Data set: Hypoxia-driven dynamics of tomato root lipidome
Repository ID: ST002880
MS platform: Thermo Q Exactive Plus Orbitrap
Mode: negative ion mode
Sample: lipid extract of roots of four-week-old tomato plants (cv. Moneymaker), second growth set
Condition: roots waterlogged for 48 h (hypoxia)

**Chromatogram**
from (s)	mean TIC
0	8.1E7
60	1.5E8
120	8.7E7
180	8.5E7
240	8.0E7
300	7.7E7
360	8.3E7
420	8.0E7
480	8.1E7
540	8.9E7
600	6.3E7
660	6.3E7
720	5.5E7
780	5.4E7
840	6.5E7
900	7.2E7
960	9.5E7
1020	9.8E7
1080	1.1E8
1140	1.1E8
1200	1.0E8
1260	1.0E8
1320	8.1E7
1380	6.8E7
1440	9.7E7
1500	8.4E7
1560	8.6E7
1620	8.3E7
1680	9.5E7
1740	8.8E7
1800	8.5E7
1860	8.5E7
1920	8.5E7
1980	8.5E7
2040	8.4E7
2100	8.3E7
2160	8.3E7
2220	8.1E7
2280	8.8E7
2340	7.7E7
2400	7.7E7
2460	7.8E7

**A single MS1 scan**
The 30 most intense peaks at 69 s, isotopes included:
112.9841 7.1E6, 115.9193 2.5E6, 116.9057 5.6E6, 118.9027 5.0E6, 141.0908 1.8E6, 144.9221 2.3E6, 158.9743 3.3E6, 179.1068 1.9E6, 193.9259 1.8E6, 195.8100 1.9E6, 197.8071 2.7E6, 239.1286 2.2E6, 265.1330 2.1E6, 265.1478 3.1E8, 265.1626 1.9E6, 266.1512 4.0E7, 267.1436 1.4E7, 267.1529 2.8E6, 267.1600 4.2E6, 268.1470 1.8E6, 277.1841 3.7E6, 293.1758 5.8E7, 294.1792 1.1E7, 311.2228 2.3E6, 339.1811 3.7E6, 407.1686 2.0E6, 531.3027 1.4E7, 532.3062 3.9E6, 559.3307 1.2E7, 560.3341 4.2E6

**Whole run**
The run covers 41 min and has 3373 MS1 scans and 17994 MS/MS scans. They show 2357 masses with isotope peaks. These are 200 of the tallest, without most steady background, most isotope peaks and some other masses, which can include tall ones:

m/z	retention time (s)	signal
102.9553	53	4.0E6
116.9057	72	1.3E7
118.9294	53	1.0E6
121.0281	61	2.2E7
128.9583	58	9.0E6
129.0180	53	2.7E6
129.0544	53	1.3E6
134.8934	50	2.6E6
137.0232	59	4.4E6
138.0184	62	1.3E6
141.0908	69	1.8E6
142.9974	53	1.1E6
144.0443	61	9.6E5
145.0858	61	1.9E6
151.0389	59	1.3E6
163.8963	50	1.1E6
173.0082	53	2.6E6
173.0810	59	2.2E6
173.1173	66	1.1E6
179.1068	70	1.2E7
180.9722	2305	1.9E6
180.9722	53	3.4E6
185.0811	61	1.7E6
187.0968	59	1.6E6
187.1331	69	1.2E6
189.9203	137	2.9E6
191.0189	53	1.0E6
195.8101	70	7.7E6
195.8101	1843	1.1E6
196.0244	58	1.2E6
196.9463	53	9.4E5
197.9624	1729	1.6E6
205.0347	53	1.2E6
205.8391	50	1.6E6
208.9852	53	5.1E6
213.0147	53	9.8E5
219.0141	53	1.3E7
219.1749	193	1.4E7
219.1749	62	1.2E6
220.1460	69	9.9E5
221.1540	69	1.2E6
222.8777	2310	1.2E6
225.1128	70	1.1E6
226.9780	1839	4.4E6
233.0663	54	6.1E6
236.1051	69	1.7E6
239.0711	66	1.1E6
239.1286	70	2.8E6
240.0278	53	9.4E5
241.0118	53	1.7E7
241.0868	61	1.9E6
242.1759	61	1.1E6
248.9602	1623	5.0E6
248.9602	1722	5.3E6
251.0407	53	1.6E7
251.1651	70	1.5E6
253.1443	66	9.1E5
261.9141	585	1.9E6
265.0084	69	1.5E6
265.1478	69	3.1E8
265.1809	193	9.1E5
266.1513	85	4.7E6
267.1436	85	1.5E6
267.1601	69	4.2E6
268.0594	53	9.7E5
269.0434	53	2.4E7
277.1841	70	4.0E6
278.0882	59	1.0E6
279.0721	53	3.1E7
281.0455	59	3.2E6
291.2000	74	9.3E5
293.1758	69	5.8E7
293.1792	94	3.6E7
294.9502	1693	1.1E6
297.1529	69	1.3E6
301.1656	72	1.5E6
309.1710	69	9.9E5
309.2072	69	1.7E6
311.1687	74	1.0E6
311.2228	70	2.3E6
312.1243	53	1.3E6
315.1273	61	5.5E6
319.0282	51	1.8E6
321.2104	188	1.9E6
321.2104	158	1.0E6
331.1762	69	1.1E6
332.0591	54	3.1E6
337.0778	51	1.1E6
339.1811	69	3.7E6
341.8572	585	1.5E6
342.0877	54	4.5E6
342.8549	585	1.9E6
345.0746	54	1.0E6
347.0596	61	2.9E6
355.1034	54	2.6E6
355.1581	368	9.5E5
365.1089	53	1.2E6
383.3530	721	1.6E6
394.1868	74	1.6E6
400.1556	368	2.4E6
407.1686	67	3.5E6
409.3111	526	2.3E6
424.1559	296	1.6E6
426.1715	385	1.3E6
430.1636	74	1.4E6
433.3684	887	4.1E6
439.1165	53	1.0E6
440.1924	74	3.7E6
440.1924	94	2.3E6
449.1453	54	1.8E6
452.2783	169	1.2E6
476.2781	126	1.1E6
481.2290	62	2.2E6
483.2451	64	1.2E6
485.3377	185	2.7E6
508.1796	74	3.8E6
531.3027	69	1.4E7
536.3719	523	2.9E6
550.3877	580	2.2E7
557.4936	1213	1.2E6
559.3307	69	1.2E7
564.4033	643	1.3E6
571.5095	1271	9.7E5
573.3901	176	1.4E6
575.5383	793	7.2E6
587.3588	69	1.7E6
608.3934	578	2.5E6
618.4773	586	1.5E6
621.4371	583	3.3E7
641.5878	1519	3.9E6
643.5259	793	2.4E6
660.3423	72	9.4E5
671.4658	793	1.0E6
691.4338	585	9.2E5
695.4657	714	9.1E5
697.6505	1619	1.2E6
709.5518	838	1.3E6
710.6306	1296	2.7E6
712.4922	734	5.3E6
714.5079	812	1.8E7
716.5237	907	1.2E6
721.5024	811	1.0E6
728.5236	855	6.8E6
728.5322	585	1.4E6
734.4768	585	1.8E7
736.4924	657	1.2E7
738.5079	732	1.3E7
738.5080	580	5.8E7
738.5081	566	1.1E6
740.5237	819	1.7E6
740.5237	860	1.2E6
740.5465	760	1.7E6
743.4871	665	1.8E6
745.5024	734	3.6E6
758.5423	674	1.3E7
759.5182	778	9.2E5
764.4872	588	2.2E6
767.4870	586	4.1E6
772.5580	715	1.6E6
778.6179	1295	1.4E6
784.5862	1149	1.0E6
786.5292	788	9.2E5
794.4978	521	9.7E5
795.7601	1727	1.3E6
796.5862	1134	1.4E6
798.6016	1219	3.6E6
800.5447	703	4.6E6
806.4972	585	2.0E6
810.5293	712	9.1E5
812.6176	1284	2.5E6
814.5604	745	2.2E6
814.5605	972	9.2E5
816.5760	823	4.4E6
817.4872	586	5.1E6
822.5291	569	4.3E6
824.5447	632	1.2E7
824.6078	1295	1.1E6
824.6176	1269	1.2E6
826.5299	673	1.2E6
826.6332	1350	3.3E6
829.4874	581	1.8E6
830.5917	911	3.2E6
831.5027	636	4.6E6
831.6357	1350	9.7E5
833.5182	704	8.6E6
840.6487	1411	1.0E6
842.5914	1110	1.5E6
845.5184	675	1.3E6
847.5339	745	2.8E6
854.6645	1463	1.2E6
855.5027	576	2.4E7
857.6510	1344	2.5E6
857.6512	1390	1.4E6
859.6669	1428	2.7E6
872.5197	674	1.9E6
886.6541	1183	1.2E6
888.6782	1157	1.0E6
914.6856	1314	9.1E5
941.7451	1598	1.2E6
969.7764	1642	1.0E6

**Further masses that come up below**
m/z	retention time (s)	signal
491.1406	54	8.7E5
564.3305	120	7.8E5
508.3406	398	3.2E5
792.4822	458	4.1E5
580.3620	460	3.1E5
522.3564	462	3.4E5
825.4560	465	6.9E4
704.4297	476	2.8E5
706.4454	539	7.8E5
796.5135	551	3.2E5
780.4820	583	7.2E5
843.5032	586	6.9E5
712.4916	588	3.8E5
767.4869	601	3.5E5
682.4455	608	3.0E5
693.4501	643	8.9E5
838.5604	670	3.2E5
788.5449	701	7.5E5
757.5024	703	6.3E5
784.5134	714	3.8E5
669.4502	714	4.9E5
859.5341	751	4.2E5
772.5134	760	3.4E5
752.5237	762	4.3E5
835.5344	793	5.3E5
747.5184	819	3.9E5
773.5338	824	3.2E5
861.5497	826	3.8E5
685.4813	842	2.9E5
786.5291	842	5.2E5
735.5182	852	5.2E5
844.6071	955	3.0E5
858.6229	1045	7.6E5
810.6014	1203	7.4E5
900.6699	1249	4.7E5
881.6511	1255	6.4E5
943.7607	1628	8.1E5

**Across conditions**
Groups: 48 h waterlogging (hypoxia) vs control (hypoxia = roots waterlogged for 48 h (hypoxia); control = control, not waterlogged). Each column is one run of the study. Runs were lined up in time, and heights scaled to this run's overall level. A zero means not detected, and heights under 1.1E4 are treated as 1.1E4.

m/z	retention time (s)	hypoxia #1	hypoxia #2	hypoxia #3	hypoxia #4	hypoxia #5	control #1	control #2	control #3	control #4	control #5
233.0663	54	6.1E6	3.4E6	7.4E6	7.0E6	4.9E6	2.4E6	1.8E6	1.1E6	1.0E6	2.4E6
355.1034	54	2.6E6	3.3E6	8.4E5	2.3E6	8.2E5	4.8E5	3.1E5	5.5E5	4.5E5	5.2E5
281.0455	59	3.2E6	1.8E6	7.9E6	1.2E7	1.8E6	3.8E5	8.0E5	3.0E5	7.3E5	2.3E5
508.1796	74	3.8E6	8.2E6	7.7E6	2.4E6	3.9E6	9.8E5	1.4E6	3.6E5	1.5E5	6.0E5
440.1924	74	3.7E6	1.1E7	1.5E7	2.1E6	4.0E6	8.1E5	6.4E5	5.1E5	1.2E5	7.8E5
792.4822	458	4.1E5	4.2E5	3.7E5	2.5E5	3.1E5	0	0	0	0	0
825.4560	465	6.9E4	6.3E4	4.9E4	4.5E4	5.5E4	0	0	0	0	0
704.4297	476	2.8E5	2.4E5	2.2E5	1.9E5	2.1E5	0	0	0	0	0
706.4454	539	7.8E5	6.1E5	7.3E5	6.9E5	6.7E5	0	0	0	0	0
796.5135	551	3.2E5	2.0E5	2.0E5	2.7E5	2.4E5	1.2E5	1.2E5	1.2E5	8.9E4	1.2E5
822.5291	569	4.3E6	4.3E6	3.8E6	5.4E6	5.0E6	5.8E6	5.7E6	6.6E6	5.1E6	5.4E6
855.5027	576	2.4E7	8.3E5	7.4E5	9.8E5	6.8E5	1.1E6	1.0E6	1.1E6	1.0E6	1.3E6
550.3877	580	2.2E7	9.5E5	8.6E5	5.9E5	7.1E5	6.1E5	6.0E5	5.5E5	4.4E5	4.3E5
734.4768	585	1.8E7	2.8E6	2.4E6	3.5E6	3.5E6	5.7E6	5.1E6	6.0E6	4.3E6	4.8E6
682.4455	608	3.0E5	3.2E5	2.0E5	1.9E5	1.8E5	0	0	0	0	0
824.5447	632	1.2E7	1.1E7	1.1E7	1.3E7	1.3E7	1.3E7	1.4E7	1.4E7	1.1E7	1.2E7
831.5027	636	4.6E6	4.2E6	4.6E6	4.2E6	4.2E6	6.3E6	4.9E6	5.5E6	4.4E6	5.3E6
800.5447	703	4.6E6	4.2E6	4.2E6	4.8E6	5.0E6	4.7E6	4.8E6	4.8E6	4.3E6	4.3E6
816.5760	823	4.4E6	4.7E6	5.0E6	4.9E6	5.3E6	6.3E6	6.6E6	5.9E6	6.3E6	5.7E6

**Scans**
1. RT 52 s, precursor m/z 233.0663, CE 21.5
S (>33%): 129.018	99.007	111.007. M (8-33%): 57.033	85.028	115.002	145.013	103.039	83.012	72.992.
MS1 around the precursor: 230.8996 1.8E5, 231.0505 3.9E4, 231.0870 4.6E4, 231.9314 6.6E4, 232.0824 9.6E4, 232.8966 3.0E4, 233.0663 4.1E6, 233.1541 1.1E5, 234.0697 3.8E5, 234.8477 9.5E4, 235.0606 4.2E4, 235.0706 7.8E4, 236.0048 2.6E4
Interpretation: Likely formula C9H14O7 ([M-H]-, ion C9H13O7-).

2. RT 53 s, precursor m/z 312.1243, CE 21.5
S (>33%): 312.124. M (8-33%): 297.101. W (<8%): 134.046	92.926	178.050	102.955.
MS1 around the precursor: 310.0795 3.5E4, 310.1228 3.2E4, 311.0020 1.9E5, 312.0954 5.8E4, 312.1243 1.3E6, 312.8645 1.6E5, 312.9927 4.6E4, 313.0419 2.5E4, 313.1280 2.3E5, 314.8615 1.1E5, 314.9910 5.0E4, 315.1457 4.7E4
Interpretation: [M-H]- of C18H19NO4; probably feruloyltyramine, COc1cc(C=CC(=O)NCCc2ccc(O)cc2)ccc1O or a near isomer. (p = 0.83).
Structure candidates for C18H19NO4 [M-H]-, most likely first:
- feruloyltyramine, COc1cc(C=CC(=O)NCCc2ccc(O)cc2)ccc1O: 49%
- COc1ccc(C=CC(=O)NCCc2ccc(O)cc2)cc1O: 5%
- N-Caffeoyl O-methyltyramine, COc1ccc(CCNC(=O)C=Cc2ccc(O)c(O)c2)cc1: 4%
- none of these: 42%
Peak formulas, by exact mass:
- 134.046 = C4H8NO4- (C14H10 lost)
- 178.050 = C9H8NO3- (C9H10O lost)
- 297.101 = C17H15NO4-•
- 312.124 = C18H18NO4- (precursor)

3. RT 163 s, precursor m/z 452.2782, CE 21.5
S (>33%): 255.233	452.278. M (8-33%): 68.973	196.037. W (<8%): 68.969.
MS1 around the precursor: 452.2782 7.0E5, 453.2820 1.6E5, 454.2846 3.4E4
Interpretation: LPE 16:0, C21H44NO7P, [M-H]-; lysophosphatidylethanolamine by its class-specific fragments.
Peak formulas, by exact mass:
- 196.037 = C5H11NO5P-
- 255.233 = C16H31O2- (C5H12NO5P lost)
- 452.278 = C21H43NO7P- (precursor)

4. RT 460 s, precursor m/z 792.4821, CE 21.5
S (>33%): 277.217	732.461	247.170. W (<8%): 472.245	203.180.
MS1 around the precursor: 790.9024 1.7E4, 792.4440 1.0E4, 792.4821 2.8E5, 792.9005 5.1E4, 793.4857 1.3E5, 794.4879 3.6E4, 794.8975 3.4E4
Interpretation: PC 16:4_18:3, C42H70NO8P, [M+HCOO]-; phosphatidylcholine by its class-specific fragments.
Peak formulas, by exact mass:
- 203.180 = C15H23-
- 247.170 = C16H23O2-
- 277.217 = C18H29O2-
- 472.245 = C23H39NO7P-
- 732.461 = C41H67NO8P- (C2H4O2 lost)

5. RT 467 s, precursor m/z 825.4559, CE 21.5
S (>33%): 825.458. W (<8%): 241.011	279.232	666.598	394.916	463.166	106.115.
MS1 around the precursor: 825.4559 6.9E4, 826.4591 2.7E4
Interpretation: Likely the lipid PI 34:6 (C43H71O13P, [M-H]-).

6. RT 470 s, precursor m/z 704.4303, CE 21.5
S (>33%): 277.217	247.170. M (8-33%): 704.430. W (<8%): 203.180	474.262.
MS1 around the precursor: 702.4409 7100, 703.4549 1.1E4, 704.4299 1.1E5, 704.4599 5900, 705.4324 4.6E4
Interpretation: Lipid PE 34:7 (C39H64NO8P, [M-H]-); chains and positions are not fixed. (p = 0.99).
Peak formulas, by exact mass:
- 203.180 = C15H23-
- 247.170 = C16H23O2-
- 277.217 = C18H29O2-
- 474.262 = C23H41NO7P-
- 704.430 = C39H63NO8P- (precursor)

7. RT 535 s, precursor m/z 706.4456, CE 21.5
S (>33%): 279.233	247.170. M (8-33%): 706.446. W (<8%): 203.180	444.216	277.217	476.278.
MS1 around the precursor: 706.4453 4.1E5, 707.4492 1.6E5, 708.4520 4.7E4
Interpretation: [M-H]- of PE 16:4_18:2, C39H66NO8P (rule-based lipid annotation).
Peak formulas, by exact mass:
- 203.180 = C15H23-
- 247.170 = C16H23O2-
- 277.217 = C18H29O2-
- 279.233 = C18H31O2-
- 444.216 = C21H35NO7P-
- 476.278 = C23H43NO7P-
- 706.446 = C39H65NO8P- (precursor)

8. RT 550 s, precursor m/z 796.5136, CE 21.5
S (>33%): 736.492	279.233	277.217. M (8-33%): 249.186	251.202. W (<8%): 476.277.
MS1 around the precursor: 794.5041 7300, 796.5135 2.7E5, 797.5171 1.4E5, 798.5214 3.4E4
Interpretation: [M+HCOO]- of PC 34:5, C42H74NO8P (rule-based lipid annotation).
Peak formulas, by exact mass:
- 249.186 = C16H25O2-
- 251.202 = C16H27O2-
- 277.217 = C18H29O2-
- 279.233 = C18H31O2-
- 476.277 = C23H43NO7P-
- 736.492 = C41H71NO8P- (C2H4O2 lost)

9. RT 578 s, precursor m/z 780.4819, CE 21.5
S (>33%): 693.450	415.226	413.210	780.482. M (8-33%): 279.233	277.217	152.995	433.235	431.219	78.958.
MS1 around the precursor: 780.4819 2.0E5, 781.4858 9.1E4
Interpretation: The fragments point to phosphatidylserine: PS 18:2_18:3, C42H72NO10P, [M-H]-. Chain lengths come from the fragments; sn-positions and double-bond positions are open.
Peak formulas, by exact mass:
- 152.995 = C3H6O5P-
- 277.217 = C18H29O2-
- 279.233 = C18H31O2-
- 413.210 = C21H34O6P-
- 415.226 = C21H36O6P-
- 431.219 = C21H36O7P-
- 433.235 = C21H38O7P-
- 693.450 = C39H66O8P- (C3H5NO2 lost)
- 780.482 = C42H71NO10P- (precursor)

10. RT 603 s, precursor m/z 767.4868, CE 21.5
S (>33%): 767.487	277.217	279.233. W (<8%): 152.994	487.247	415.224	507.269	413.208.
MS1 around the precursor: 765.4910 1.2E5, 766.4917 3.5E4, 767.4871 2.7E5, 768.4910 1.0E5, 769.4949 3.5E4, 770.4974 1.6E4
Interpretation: phosphatidylglycerol (or its isomer BMP); PG 18:2_18:3; C42H73O10P; [M-H]-. Chain lengths come from the fragments; sn-positions and double-bond positions are open.
Peak formulas, by exact mass:
- 277.217 = C18H29O2-
- 279.233 = C18H31O2-
- 413.208 = C21H34O6P-
- 415.224 = C21H36O6P-
- 487.247 = C24H40O8P-
- 767.487 = C42H72O10P- (precursor)

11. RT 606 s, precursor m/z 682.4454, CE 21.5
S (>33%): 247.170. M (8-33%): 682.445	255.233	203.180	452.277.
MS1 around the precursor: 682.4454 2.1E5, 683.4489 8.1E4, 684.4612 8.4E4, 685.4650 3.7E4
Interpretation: Lipid: PE 16:0_16:4 (C37H66NO8P, [M-H]-).
Peak formulas, by exact mass:
- 203.180 = C15H23-
- 247.170 = C16H23O2-
- 255.233 = C16H31O2-
- 452.277 = C21H43NO7P-
- 682.445 = C37H65NO8P- (precursor)

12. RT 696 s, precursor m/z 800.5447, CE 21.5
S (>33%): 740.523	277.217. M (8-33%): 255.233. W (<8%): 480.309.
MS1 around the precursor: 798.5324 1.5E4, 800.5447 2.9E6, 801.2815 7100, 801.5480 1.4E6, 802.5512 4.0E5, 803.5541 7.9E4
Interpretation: The fragments point to phosphatidylcholine: PC 16:0_18:3, C42H78NO8P, [M+HCOO]-.
Peak formulas, by exact mass:
- 255.233 = C16H31O2-
- 277.217 = C18H29O2-
- 480.309 = C23H47NO7P-
- 740.523 = C41H75NO8P- (C2H4O2 lost)

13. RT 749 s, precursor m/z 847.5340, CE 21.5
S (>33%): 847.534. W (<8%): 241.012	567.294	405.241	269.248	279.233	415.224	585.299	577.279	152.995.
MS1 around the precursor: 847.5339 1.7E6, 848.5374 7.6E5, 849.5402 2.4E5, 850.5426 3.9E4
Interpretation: Lipid: PI 17:0_18:2 (C44H81O13P, [M-H]-).
Peak formulas, by exact mass:
- 241.012 = C6H10O8P-
- 269.248 = C17H33O2-
- 279.233 = C18H31O2-
- 405.241 = C20H38O6P-
- 415.224 = C21H36O6P-
- 567.294 = C26H48O11P-
- 577.279 = C27H46O11P-
- 847.534 = C44H80O13P- (precursor)

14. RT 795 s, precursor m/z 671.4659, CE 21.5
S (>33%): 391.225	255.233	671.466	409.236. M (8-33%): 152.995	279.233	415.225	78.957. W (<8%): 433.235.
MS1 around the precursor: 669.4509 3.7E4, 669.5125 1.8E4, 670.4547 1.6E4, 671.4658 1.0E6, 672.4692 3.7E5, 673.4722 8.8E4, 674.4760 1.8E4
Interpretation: The fragments point to phosphatidic acid: PA 16:0_18:2, C37H69O8P, [M-H]-.
Peak formulas, by exact mass:
- 255.233 = C16H31O2-
- 279.233 = C18H31O2-
- 391.225 = C19H36O6P-
- 409.236 = C19H38O7P-
- 415.225 = C21H36O6P-
- 433.235 = C21H38O7P-
- 671.466 = C37H68O8P- (precursor)

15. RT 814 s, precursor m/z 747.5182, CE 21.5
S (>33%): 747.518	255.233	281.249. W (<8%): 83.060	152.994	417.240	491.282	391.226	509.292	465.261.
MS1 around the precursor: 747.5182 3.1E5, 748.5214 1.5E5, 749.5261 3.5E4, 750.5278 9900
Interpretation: Level 3: PG 16:0_18:1 | C40H77O10P | [M-H]-. Double-bond positions are not determined.
Peak formulas, by exact mass:
- 255.233 = C16H31O2-
- 281.249 = C18H33O2-
- 391.226 = C26H31O3-
- 417.240 = C21H38O6P-
- 465.261 = C22H42O8P-
- 747.518 = C40H76O10P- (precursor)

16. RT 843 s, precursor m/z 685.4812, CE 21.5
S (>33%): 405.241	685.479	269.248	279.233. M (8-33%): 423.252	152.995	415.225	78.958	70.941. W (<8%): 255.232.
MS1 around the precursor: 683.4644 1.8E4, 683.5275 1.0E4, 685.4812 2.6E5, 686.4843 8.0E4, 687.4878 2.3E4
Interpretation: The fragments point to phosphatidic acid: PA 17:0_18:2, C38H71O8P, [M-H]-.
Peak formulas, by exact mass:
- 152.995 = C3H6O5P-
- 255.232 = C16H31O2-
- 269.248 = C17H33O2-
- 279.233 = C18H31O2-
- 405.241 = C20H38O6P-
- 415.225 = C21H36O6P-
- 423.252 = C20H40O7P-
- 685.479 = C38H70O8P- (precursor)

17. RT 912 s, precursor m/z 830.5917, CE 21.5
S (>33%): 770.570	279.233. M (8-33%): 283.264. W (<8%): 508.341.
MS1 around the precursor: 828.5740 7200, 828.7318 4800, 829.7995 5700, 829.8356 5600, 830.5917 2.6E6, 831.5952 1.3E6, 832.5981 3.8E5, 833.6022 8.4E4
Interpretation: Fragments are those of a phosphatidylcholine. Mass fits PC 18:0_18:2, C44H84NO8P, as [M+HCOO]-.
Peak formulas, by exact mass:
- 279.233 = C18H31O2-
- 283.264 = C18H35O2-
- 508.341 = C25H51NO7P-
- 770.570 = C43H81NO8P- (C2H4O2 lost)

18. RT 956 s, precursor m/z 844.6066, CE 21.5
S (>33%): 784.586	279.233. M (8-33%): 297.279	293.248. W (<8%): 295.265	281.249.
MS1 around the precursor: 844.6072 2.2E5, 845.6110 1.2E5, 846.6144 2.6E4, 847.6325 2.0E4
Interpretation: phosphatidylcholine; PC 37:2; C45H86NO8P; [M+HCOO]-.
Peak formulas, by exact mass:
- 279.233 = C18H31O2-
- 281.249 = C18H33O2-
- 293.248 = C19H33O2-
- 297.279 = C19H37O2-
- 784.586 = C44H83NO8P- (C2H4O2 lost)

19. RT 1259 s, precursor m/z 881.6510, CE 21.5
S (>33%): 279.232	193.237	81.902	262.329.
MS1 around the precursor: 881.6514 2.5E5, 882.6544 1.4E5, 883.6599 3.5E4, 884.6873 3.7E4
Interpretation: [M+HCOO]- of C53H88O7; probably CCCCCC=CCC=CCCCCCCCC(=O)OCC1OC(OC2CCC3(C)C(=CCC4C3CCC3(C)C(C(C)C=CC(CC)C(C)C)CCC43)C2)C(O)C(O)C1O or a near isomer. Much of the strong signal is not assigned to this ion.

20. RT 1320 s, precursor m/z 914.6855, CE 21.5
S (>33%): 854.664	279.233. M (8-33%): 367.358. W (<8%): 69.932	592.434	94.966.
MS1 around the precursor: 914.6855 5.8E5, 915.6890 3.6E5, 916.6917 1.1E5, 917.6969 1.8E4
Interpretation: Fragments are those of a phosphatidylcholine. Mass fits PC 18:2_24:0, C50H96NO8P, as [M+HCOO]-.
Peak formulas, by exact mass:
- 279.233 = C18H31O2-
- 367.358 = C24H47O2-
- 592.434 = C31H63NO7P-
- 854.664 = C49H93NO8P- (C2H4O2 lost)

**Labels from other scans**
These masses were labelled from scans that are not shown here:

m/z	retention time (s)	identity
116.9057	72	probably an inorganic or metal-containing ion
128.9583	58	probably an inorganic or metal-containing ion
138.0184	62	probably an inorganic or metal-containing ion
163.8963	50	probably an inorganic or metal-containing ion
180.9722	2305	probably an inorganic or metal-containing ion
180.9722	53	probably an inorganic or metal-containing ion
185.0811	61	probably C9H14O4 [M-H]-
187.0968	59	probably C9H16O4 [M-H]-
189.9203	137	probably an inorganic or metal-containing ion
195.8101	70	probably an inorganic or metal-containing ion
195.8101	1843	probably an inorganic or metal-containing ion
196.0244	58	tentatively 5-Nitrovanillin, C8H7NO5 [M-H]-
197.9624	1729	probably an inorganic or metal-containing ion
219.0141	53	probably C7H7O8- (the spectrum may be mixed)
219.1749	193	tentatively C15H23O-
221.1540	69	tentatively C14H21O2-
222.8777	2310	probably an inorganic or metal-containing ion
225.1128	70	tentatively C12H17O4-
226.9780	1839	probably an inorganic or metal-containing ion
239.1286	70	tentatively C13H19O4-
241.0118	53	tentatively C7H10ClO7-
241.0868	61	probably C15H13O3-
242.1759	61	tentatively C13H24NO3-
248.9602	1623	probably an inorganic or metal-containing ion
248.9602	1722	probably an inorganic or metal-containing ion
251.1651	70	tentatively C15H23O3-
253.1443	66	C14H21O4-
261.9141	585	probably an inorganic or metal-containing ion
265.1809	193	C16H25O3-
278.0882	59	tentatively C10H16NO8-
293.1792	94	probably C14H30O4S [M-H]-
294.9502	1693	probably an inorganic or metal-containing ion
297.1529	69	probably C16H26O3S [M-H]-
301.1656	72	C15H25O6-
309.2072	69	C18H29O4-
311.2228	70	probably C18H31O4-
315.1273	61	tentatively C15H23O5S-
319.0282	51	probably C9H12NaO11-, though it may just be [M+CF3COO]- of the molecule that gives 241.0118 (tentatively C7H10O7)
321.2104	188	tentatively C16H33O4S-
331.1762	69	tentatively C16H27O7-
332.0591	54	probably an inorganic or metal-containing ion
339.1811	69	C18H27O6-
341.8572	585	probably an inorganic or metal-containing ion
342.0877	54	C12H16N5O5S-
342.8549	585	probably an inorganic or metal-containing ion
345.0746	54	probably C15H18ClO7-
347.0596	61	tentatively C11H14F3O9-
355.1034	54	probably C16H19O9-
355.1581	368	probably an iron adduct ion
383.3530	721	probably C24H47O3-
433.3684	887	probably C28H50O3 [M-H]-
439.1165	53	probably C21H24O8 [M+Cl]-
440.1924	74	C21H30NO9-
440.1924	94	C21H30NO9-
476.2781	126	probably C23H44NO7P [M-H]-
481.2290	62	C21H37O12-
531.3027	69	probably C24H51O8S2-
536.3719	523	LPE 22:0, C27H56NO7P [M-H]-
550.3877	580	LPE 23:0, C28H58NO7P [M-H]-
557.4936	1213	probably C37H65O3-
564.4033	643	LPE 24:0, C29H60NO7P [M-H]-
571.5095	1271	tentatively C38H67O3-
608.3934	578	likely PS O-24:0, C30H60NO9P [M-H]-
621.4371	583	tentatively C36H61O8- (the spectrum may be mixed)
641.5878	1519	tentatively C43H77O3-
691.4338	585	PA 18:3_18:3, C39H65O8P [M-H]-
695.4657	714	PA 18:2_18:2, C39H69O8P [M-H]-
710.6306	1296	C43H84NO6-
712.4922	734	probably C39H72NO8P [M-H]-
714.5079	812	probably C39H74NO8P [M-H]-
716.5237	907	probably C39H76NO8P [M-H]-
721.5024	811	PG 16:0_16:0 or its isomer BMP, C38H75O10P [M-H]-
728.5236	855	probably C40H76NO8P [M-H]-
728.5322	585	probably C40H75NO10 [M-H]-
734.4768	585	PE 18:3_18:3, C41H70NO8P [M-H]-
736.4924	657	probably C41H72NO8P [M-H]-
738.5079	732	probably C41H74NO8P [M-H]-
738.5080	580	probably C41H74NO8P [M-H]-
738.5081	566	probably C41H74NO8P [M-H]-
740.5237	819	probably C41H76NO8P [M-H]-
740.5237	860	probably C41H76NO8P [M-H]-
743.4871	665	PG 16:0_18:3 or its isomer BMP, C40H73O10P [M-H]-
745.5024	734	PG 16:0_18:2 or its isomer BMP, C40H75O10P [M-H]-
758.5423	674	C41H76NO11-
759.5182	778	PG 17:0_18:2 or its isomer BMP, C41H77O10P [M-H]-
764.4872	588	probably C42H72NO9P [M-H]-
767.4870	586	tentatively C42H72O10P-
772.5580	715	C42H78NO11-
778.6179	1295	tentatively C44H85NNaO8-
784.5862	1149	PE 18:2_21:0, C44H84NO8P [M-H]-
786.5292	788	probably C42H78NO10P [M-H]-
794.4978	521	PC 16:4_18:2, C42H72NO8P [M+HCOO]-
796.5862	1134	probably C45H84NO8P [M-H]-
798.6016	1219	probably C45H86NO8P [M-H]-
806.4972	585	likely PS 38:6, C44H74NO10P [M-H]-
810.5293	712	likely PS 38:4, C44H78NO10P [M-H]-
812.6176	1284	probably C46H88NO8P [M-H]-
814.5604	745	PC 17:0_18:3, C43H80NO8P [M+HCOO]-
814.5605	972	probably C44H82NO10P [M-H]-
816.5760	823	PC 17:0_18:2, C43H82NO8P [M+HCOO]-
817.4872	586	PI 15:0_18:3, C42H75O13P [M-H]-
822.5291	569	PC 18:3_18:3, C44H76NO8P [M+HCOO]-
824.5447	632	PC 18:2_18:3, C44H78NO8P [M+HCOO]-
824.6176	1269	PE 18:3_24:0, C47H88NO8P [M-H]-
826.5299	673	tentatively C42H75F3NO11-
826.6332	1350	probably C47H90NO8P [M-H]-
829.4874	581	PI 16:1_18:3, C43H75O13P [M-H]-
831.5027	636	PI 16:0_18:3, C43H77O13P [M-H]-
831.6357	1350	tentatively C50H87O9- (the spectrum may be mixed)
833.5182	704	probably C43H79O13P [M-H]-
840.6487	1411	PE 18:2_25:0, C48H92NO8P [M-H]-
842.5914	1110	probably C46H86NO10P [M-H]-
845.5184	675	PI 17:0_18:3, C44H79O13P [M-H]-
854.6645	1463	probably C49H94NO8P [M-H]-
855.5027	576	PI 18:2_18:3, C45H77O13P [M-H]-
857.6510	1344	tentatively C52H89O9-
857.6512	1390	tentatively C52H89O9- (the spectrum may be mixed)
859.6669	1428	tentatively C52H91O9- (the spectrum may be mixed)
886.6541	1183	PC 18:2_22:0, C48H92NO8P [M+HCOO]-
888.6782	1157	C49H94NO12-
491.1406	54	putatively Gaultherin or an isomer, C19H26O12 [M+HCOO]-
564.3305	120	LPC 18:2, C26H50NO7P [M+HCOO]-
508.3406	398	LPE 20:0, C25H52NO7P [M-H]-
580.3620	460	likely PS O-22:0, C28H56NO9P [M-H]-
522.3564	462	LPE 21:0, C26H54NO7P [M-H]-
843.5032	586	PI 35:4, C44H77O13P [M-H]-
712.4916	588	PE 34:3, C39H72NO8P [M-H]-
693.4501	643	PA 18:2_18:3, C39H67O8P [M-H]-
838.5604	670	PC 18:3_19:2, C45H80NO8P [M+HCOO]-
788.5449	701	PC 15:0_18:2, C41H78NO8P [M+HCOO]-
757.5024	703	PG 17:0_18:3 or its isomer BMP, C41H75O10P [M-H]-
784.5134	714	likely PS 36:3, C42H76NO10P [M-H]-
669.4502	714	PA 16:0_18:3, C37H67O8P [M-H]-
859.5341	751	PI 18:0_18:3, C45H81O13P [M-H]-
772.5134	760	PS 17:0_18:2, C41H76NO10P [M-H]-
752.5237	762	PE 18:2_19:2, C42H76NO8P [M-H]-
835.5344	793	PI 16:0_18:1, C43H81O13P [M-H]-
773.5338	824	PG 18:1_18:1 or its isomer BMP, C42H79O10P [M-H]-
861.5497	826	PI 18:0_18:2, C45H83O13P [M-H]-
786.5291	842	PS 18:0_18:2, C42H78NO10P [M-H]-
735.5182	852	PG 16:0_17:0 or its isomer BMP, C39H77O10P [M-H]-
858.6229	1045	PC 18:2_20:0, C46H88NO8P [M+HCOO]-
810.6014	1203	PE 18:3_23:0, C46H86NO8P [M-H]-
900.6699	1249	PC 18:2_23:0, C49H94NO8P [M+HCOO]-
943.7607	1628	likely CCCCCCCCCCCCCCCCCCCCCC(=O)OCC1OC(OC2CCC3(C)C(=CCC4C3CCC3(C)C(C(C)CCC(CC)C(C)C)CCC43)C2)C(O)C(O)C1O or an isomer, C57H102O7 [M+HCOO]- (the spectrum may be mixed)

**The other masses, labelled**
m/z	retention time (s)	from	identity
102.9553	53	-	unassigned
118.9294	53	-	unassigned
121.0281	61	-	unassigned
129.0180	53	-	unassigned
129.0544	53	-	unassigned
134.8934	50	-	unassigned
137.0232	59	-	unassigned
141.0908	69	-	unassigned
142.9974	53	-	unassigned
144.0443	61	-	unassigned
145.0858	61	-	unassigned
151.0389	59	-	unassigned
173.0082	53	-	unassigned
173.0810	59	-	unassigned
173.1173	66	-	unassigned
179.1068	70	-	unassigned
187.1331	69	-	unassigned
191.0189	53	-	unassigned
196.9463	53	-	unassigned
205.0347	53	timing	probably [M-H]- of the molecule that gives 241.0118 (tentatively C7H10O7)
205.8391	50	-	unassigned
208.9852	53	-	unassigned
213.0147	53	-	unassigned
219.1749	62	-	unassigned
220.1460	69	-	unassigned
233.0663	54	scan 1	probably C9H14O7 [M-H]-
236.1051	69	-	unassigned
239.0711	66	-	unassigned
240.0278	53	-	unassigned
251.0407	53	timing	probably [M+HCOO]- of the molecule that gives 241.0118 (tentatively C7H10O7)
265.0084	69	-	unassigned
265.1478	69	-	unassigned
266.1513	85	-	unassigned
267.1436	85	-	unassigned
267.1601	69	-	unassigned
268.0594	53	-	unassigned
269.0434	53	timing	probably [M+Cl]- of the molecule that gives 233.0663 (C9H14O7)
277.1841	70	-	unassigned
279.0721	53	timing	probably [M+HCOO]- of the molecule that gives 233.0663 (C9H14O7)
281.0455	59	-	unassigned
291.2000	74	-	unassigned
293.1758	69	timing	probably [M-H]- of the molecule that gives 339.1811 (C17H26O4)
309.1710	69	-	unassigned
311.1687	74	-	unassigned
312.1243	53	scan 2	likely feruloyltyramine or an isomer, C18H19NO4 [M-H]-
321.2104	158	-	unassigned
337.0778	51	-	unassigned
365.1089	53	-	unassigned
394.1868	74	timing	probably [M-H]- of the molecule that gives 440.1924 (C20H29NO7)
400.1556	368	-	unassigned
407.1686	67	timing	probably [M+HCOO+HCOONa]- of the molecule that gives 339.1811 (C17H26O4)
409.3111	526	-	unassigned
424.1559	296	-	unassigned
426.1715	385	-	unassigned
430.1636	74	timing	probably [M+Cl]- of the molecule that gives 440.1924 (C20H29NO7)
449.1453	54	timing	probably [M+HCOO]- of the molecule that gives 439.1165 (C21H24O8)
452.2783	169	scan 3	LPE 16:0, C21H44NO7P [M-H]-
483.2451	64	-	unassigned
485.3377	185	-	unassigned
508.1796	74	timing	probably [M+HCOO+HCOONa]- of the molecule that gives 440.1924 (C20H29NO7)
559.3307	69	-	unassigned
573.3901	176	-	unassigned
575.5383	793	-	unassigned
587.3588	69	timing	probably [2M-H]- of the molecule that gives 339.1811 (C17H26O4)
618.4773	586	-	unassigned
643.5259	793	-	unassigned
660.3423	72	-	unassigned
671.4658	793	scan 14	PA 16:0_18:2, C37H69O8P [M-H]-
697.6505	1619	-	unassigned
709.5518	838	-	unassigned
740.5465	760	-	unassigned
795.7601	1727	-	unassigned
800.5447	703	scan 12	PC 16:0_18:3, C42H78NO8P [M+HCOO]-
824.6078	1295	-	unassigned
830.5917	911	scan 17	PC 18:0_18:2, C44H84NO8P [M+HCOO]-
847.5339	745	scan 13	PI 17:0_18:2, C44H81O13P [M-H]-
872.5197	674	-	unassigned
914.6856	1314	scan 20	PC 18:2_24:0, C50H96NO8P [M+HCOO]-
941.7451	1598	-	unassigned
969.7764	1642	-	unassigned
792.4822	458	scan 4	PC 16:4_18:3, C42H70NO8P [M+HCOO]-
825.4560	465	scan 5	likely PI 34:6, C43H71O13P [M-H]-
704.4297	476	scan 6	PE 34:7, C39H64NO8P [M-H]-
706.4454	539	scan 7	PE 16:4_18:2, C39H66NO8P [M-H]-
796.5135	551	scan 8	PC 34:5, C42H74NO8P [M+HCOO]-
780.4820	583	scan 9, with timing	PS 18:2_18:3, C42H72NO10P [M-H]-, though it may just be [M+HCOO]- of the molecule that gives 734.4768 (PE 18:3_18:3)
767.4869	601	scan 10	PG 18:2_18:3 or its isomer BMP, C42H73O10P [M-H]-
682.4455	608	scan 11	PE 16:0_16:4, C37H66NO8P [M-H]-
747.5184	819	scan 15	PG 16:0_18:1 or its isomer BMP, C40H77O10P [M-H]-
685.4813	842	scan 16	PA 17:0_18:2, C38H71O8P [M-H]-
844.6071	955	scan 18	PC 37:2, C45H86NO8P [M+HCOO]-
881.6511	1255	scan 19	likely CCCCCC=CCC=CCCCCCCCC(=O)OCC1OC(OC2CCC3(C)C(=CCC4C3CCC3(C)C(C(C)C=CC(CC)C(C)C)CCC43)C2)C(O)C(O)C1O or an isomer, C53H88O7 [M+HCOO]- (the spectrum may be mixed)

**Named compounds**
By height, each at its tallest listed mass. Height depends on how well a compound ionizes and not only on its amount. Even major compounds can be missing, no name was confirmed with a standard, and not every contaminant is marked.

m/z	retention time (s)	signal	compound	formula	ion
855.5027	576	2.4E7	PI 18:2_18:3	C45H77O13P	[M-H]-
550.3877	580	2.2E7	LPE 23:0	C28H58NO7P	[M-H]-
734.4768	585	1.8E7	PE 18:3_18:3	C41H70NO8P	[M-H]-
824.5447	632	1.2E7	PC 18:2_18:3	C44H78NO8P	[M+HCOO]-
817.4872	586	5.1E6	PI 15:0_18:3	C42H75O13P	[M-H]-
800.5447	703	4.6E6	PC 16:0_18:3	C42H78NO8P	[M+HCOO]-
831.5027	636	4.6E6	PI 16:0_18:3	C43H77O13P	[M-H]-
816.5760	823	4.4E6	PC 17:0_18:2	C43H82NO8P	[M+HCOO]-
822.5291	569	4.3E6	PC 18:3_18:3	C44H76NO8P	[M+HCOO]-
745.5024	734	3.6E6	PG 16:0_18:2 or its isomer BMP	C40H75O10P	[M-H]-
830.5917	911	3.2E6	PC 18:0_18:2	C44H84NO8P	[M+HCOO]-
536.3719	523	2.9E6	LPE 22:0	C27H56NO7P	[M-H]-
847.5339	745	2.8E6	PI 17:0_18:2	C44H81O13P	[M-H]-
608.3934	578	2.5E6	likely PS O-24:0	C30H60NO9P	[M-H]-
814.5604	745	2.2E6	PC 17:0_18:3	C43H80NO8P	[M+HCOO]-
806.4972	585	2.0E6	likely PS 38:6	C44H74NO10P	[M-H]-
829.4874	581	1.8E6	PI 16:1_18:3	C43H75O13P	[M-H]-
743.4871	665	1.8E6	PG 16:0_18:3 or its isomer BMP	C40H73O10P	[M-H]-
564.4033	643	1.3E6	LPE 24:0	C29H60NO7P	[M-H]-
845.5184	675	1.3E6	PI 17:0_18:3	C44H79O13P	[M-H]-
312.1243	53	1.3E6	likely feruloyltyramine or an isomer	C18H19NO4	[M-H]-
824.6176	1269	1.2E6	PE 18:3_24:0	C47H88NO8P	[M-H]-
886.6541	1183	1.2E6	PC 18:2_22:0	C48H92NO8P	[M+HCOO]-
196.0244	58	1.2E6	tentatively 5-Nitrovanillin	C8H7NO5	[M-H]-
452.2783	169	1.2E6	LPE 16:0	C21H44NO7P	[M-H]-
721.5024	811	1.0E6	PG 16:0_16:0 or its isomer BMP	C38H75O10P	[M-H]-
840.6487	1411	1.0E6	PE 18:2_25:0	C48H92NO8P	[M-H]-
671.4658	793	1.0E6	PA 16:0_18:2	C37H69O8P	[M-H]-
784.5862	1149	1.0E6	PE 18:2_21:0	C44H84NO8P	[M-H]-
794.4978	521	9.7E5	PC 16:4_18:2	C42H72NO8P	[M+HCOO]-
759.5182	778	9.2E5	PG 17:0_18:2 or its isomer BMP	C41H77O10P	[M-H]-
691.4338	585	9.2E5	PA 18:3_18:3	C39H65O8P	[M-H]-
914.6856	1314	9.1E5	PC 18:2_24:0	C50H96NO8P	[M+HCOO]-
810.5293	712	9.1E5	likely PS 38:4	C44H78NO10P	[M-H]-
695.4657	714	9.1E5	PA 18:2_18:2	C39H69O8P	[M-H]-
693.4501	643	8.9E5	PA 18:2_18:3	C39H67O8P	[M-H]-
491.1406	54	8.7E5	putatively Gaultherin or an isomer	C19H26O12	[M+HCOO]-
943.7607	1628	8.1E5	likely CCCCCCCCCCCCCCCCCCCCCC(=O)OCC1OC(OC2CCC3(C)C(=CCC4C3CCC3(C)C(C(C)CCC(CC)C(C)C)CCC43)C2)C(O)C(O)C1O or an isomer (the spectrum may be mixed)	C57H102O7	[M+HCOO]-
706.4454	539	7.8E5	PE 16:4_18:2	C39H66NO8P	[M-H]-
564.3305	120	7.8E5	LPC 18:2	C26H50NO7P	[M+HCOO]-
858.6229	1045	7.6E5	PC 18:2_20:0	C46H88NO8P	[M+HCOO]-
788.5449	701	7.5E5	PC 15:0_18:2	C41H78NO8P	[M+HCOO]-
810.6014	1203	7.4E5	PE 18:3_23:0	C46H86NO8P	[M-H]-
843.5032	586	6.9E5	PI 35:4	C44H77O13P	[M-H]-
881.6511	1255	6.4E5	likely CCCCCC=CCC=CCCCCCCCC(=O)OCC1OC(OC2CCC3(C)C(=CCC4C3CCC3(C)C(C(C)C=CC(CC)C(C)C)CCC43)C2)C(O)C(O)C1O or an isomer (the spectrum may be mixed)	C53H88O7	[M+HCOO]-
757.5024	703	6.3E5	PG 17:0_18:3 or its isomer BMP	C41H75O10P	[M-H]-
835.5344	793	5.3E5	PI 16:0_18:1	C43H81O13P	[M-H]-
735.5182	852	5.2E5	PG 16:0_17:0 or its isomer BMP	C39H77O10P	[M-H]-
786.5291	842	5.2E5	PS 18:0_18:2	C42H78NO10P	[M-H]-
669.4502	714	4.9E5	PA 16:0_18:3	C37H67O8P	[M-H]-
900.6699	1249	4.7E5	PC 18:2_23:0	C49H94NO8P	[M+HCOO]-
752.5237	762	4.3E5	PE 18:2_19:2	C42H76NO8P	[M-H]-
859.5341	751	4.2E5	PI 18:0_18:3	C45H81O13P	[M-H]-
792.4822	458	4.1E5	PC 16:4_18:3	C42H70NO8P	[M+HCOO]-
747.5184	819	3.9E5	PG 16:0_18:1 or its isomer BMP	C40H77O10P	[M-H]-
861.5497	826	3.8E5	PI 18:0_18:2	C45H83O13P	[M-H]-
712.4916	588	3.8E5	PE 34:3	C39H72NO8P	[M-H]-
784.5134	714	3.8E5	likely PS 36:3	C42H76NO10P	[M-H]-
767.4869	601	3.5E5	PG 18:2_18:3 or its isomer BMP	C42H73O10P	[M-H]-
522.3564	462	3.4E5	LPE 21:0	C26H54NO7P	[M-H]-
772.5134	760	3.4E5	PS 17:0_18:2	C41H76NO10P	[M-H]-
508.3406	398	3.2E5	LPE 20:0	C25H52NO7P	[M-H]-
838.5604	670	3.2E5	PC 18:3_19:2	C45H80NO8P	[M+HCOO]-
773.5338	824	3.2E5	PG 18:1_18:1 or its isomer BMP	C42H79O10P	[M-H]-
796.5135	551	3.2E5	PC 34:5	C42H74NO8P	[M+HCOO]-
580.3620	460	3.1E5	likely PS O-22:0	C28H56NO9P	[M-H]-
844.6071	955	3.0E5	PC 37:2	C45H86NO8P	[M+HCOO]-
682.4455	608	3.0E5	PE 16:0_16:4	C37H66NO8P	[M-H]-
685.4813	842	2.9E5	PA 17:0_18:2	C38H71O8P	[M-H]-

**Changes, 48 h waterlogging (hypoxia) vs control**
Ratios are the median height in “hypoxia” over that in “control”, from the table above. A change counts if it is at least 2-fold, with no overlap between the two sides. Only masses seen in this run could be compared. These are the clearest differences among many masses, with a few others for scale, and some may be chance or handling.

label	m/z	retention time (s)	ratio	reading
PE 16:4_18:2, C39H66NO8P [M-H]-	706.4454	539	over 63	more in hypoxia, not detected in control
PC 16:4_18:3, C42H70NO8P [M+HCOO]-	792.4822	458	over 34	more in hypoxia, not detected in control
PE 34:7, C39H64NO8P [M-H]-	704.4297	476	over 20	more in hypoxia, not detected in control
PE 16:0_16:4, C37H66NO8P [M-H]-	682.4455	608	over 18	more in hypoxia, not detected in control
unassigned	281.0455	59	8.4	more in hypoxia
probably [M+HCOO+HCOONa]- of the molecule that gives 440.1924 (C20H29NO7)	508.1796	74	6.5	more in hypoxia
C21H30NO9-	440.1924	74	6.2	more in hypoxia
likely PI 34:6, C43H71O13P [M-H]-	825.4560	465	over 5	more in hypoxia, not detected in control
probably C16H19O9-	355.1034	54	4.8	more in hypoxia
probably C9H14O7 [M-H]-	233.0663	54	3.4	more in hypoxia
PC 34:5, C42H74NO8P [M+HCOO]-	796.5135	551	2	more in hypoxia
LPE 23:0, C28H58NO7P [M-H]-	550.3877	580	1.6	not clearly different
PC 16:0_18:3, C42H78NO8P [M+HCOO]-	800.5447	703	0.98	not clearly different
PC 18:2_18:3, C44H78NO8P [M+HCOO]-	824.5447	632	0.92	not clearly different
PI 16:0_18:3, C43H77O13P [M-H]-	831.5027	636	0.79	not clearly different
PC 17:0_18:2, C43H82NO8P [M+HCOO]-	816.5760	823	0.78	not clearly different
PI 18:2_18:3, C45H77O13P [M-H]-	855.5027	576	0.75	not clearly different
PC 18:3_18:3, C44H76NO8P [M+HCOO]-	822.5291	569	0.75	not clearly different
PE 18:3_18:3, C41H70NO8P [M-H]-	734.4768	585	0.69	not clearly different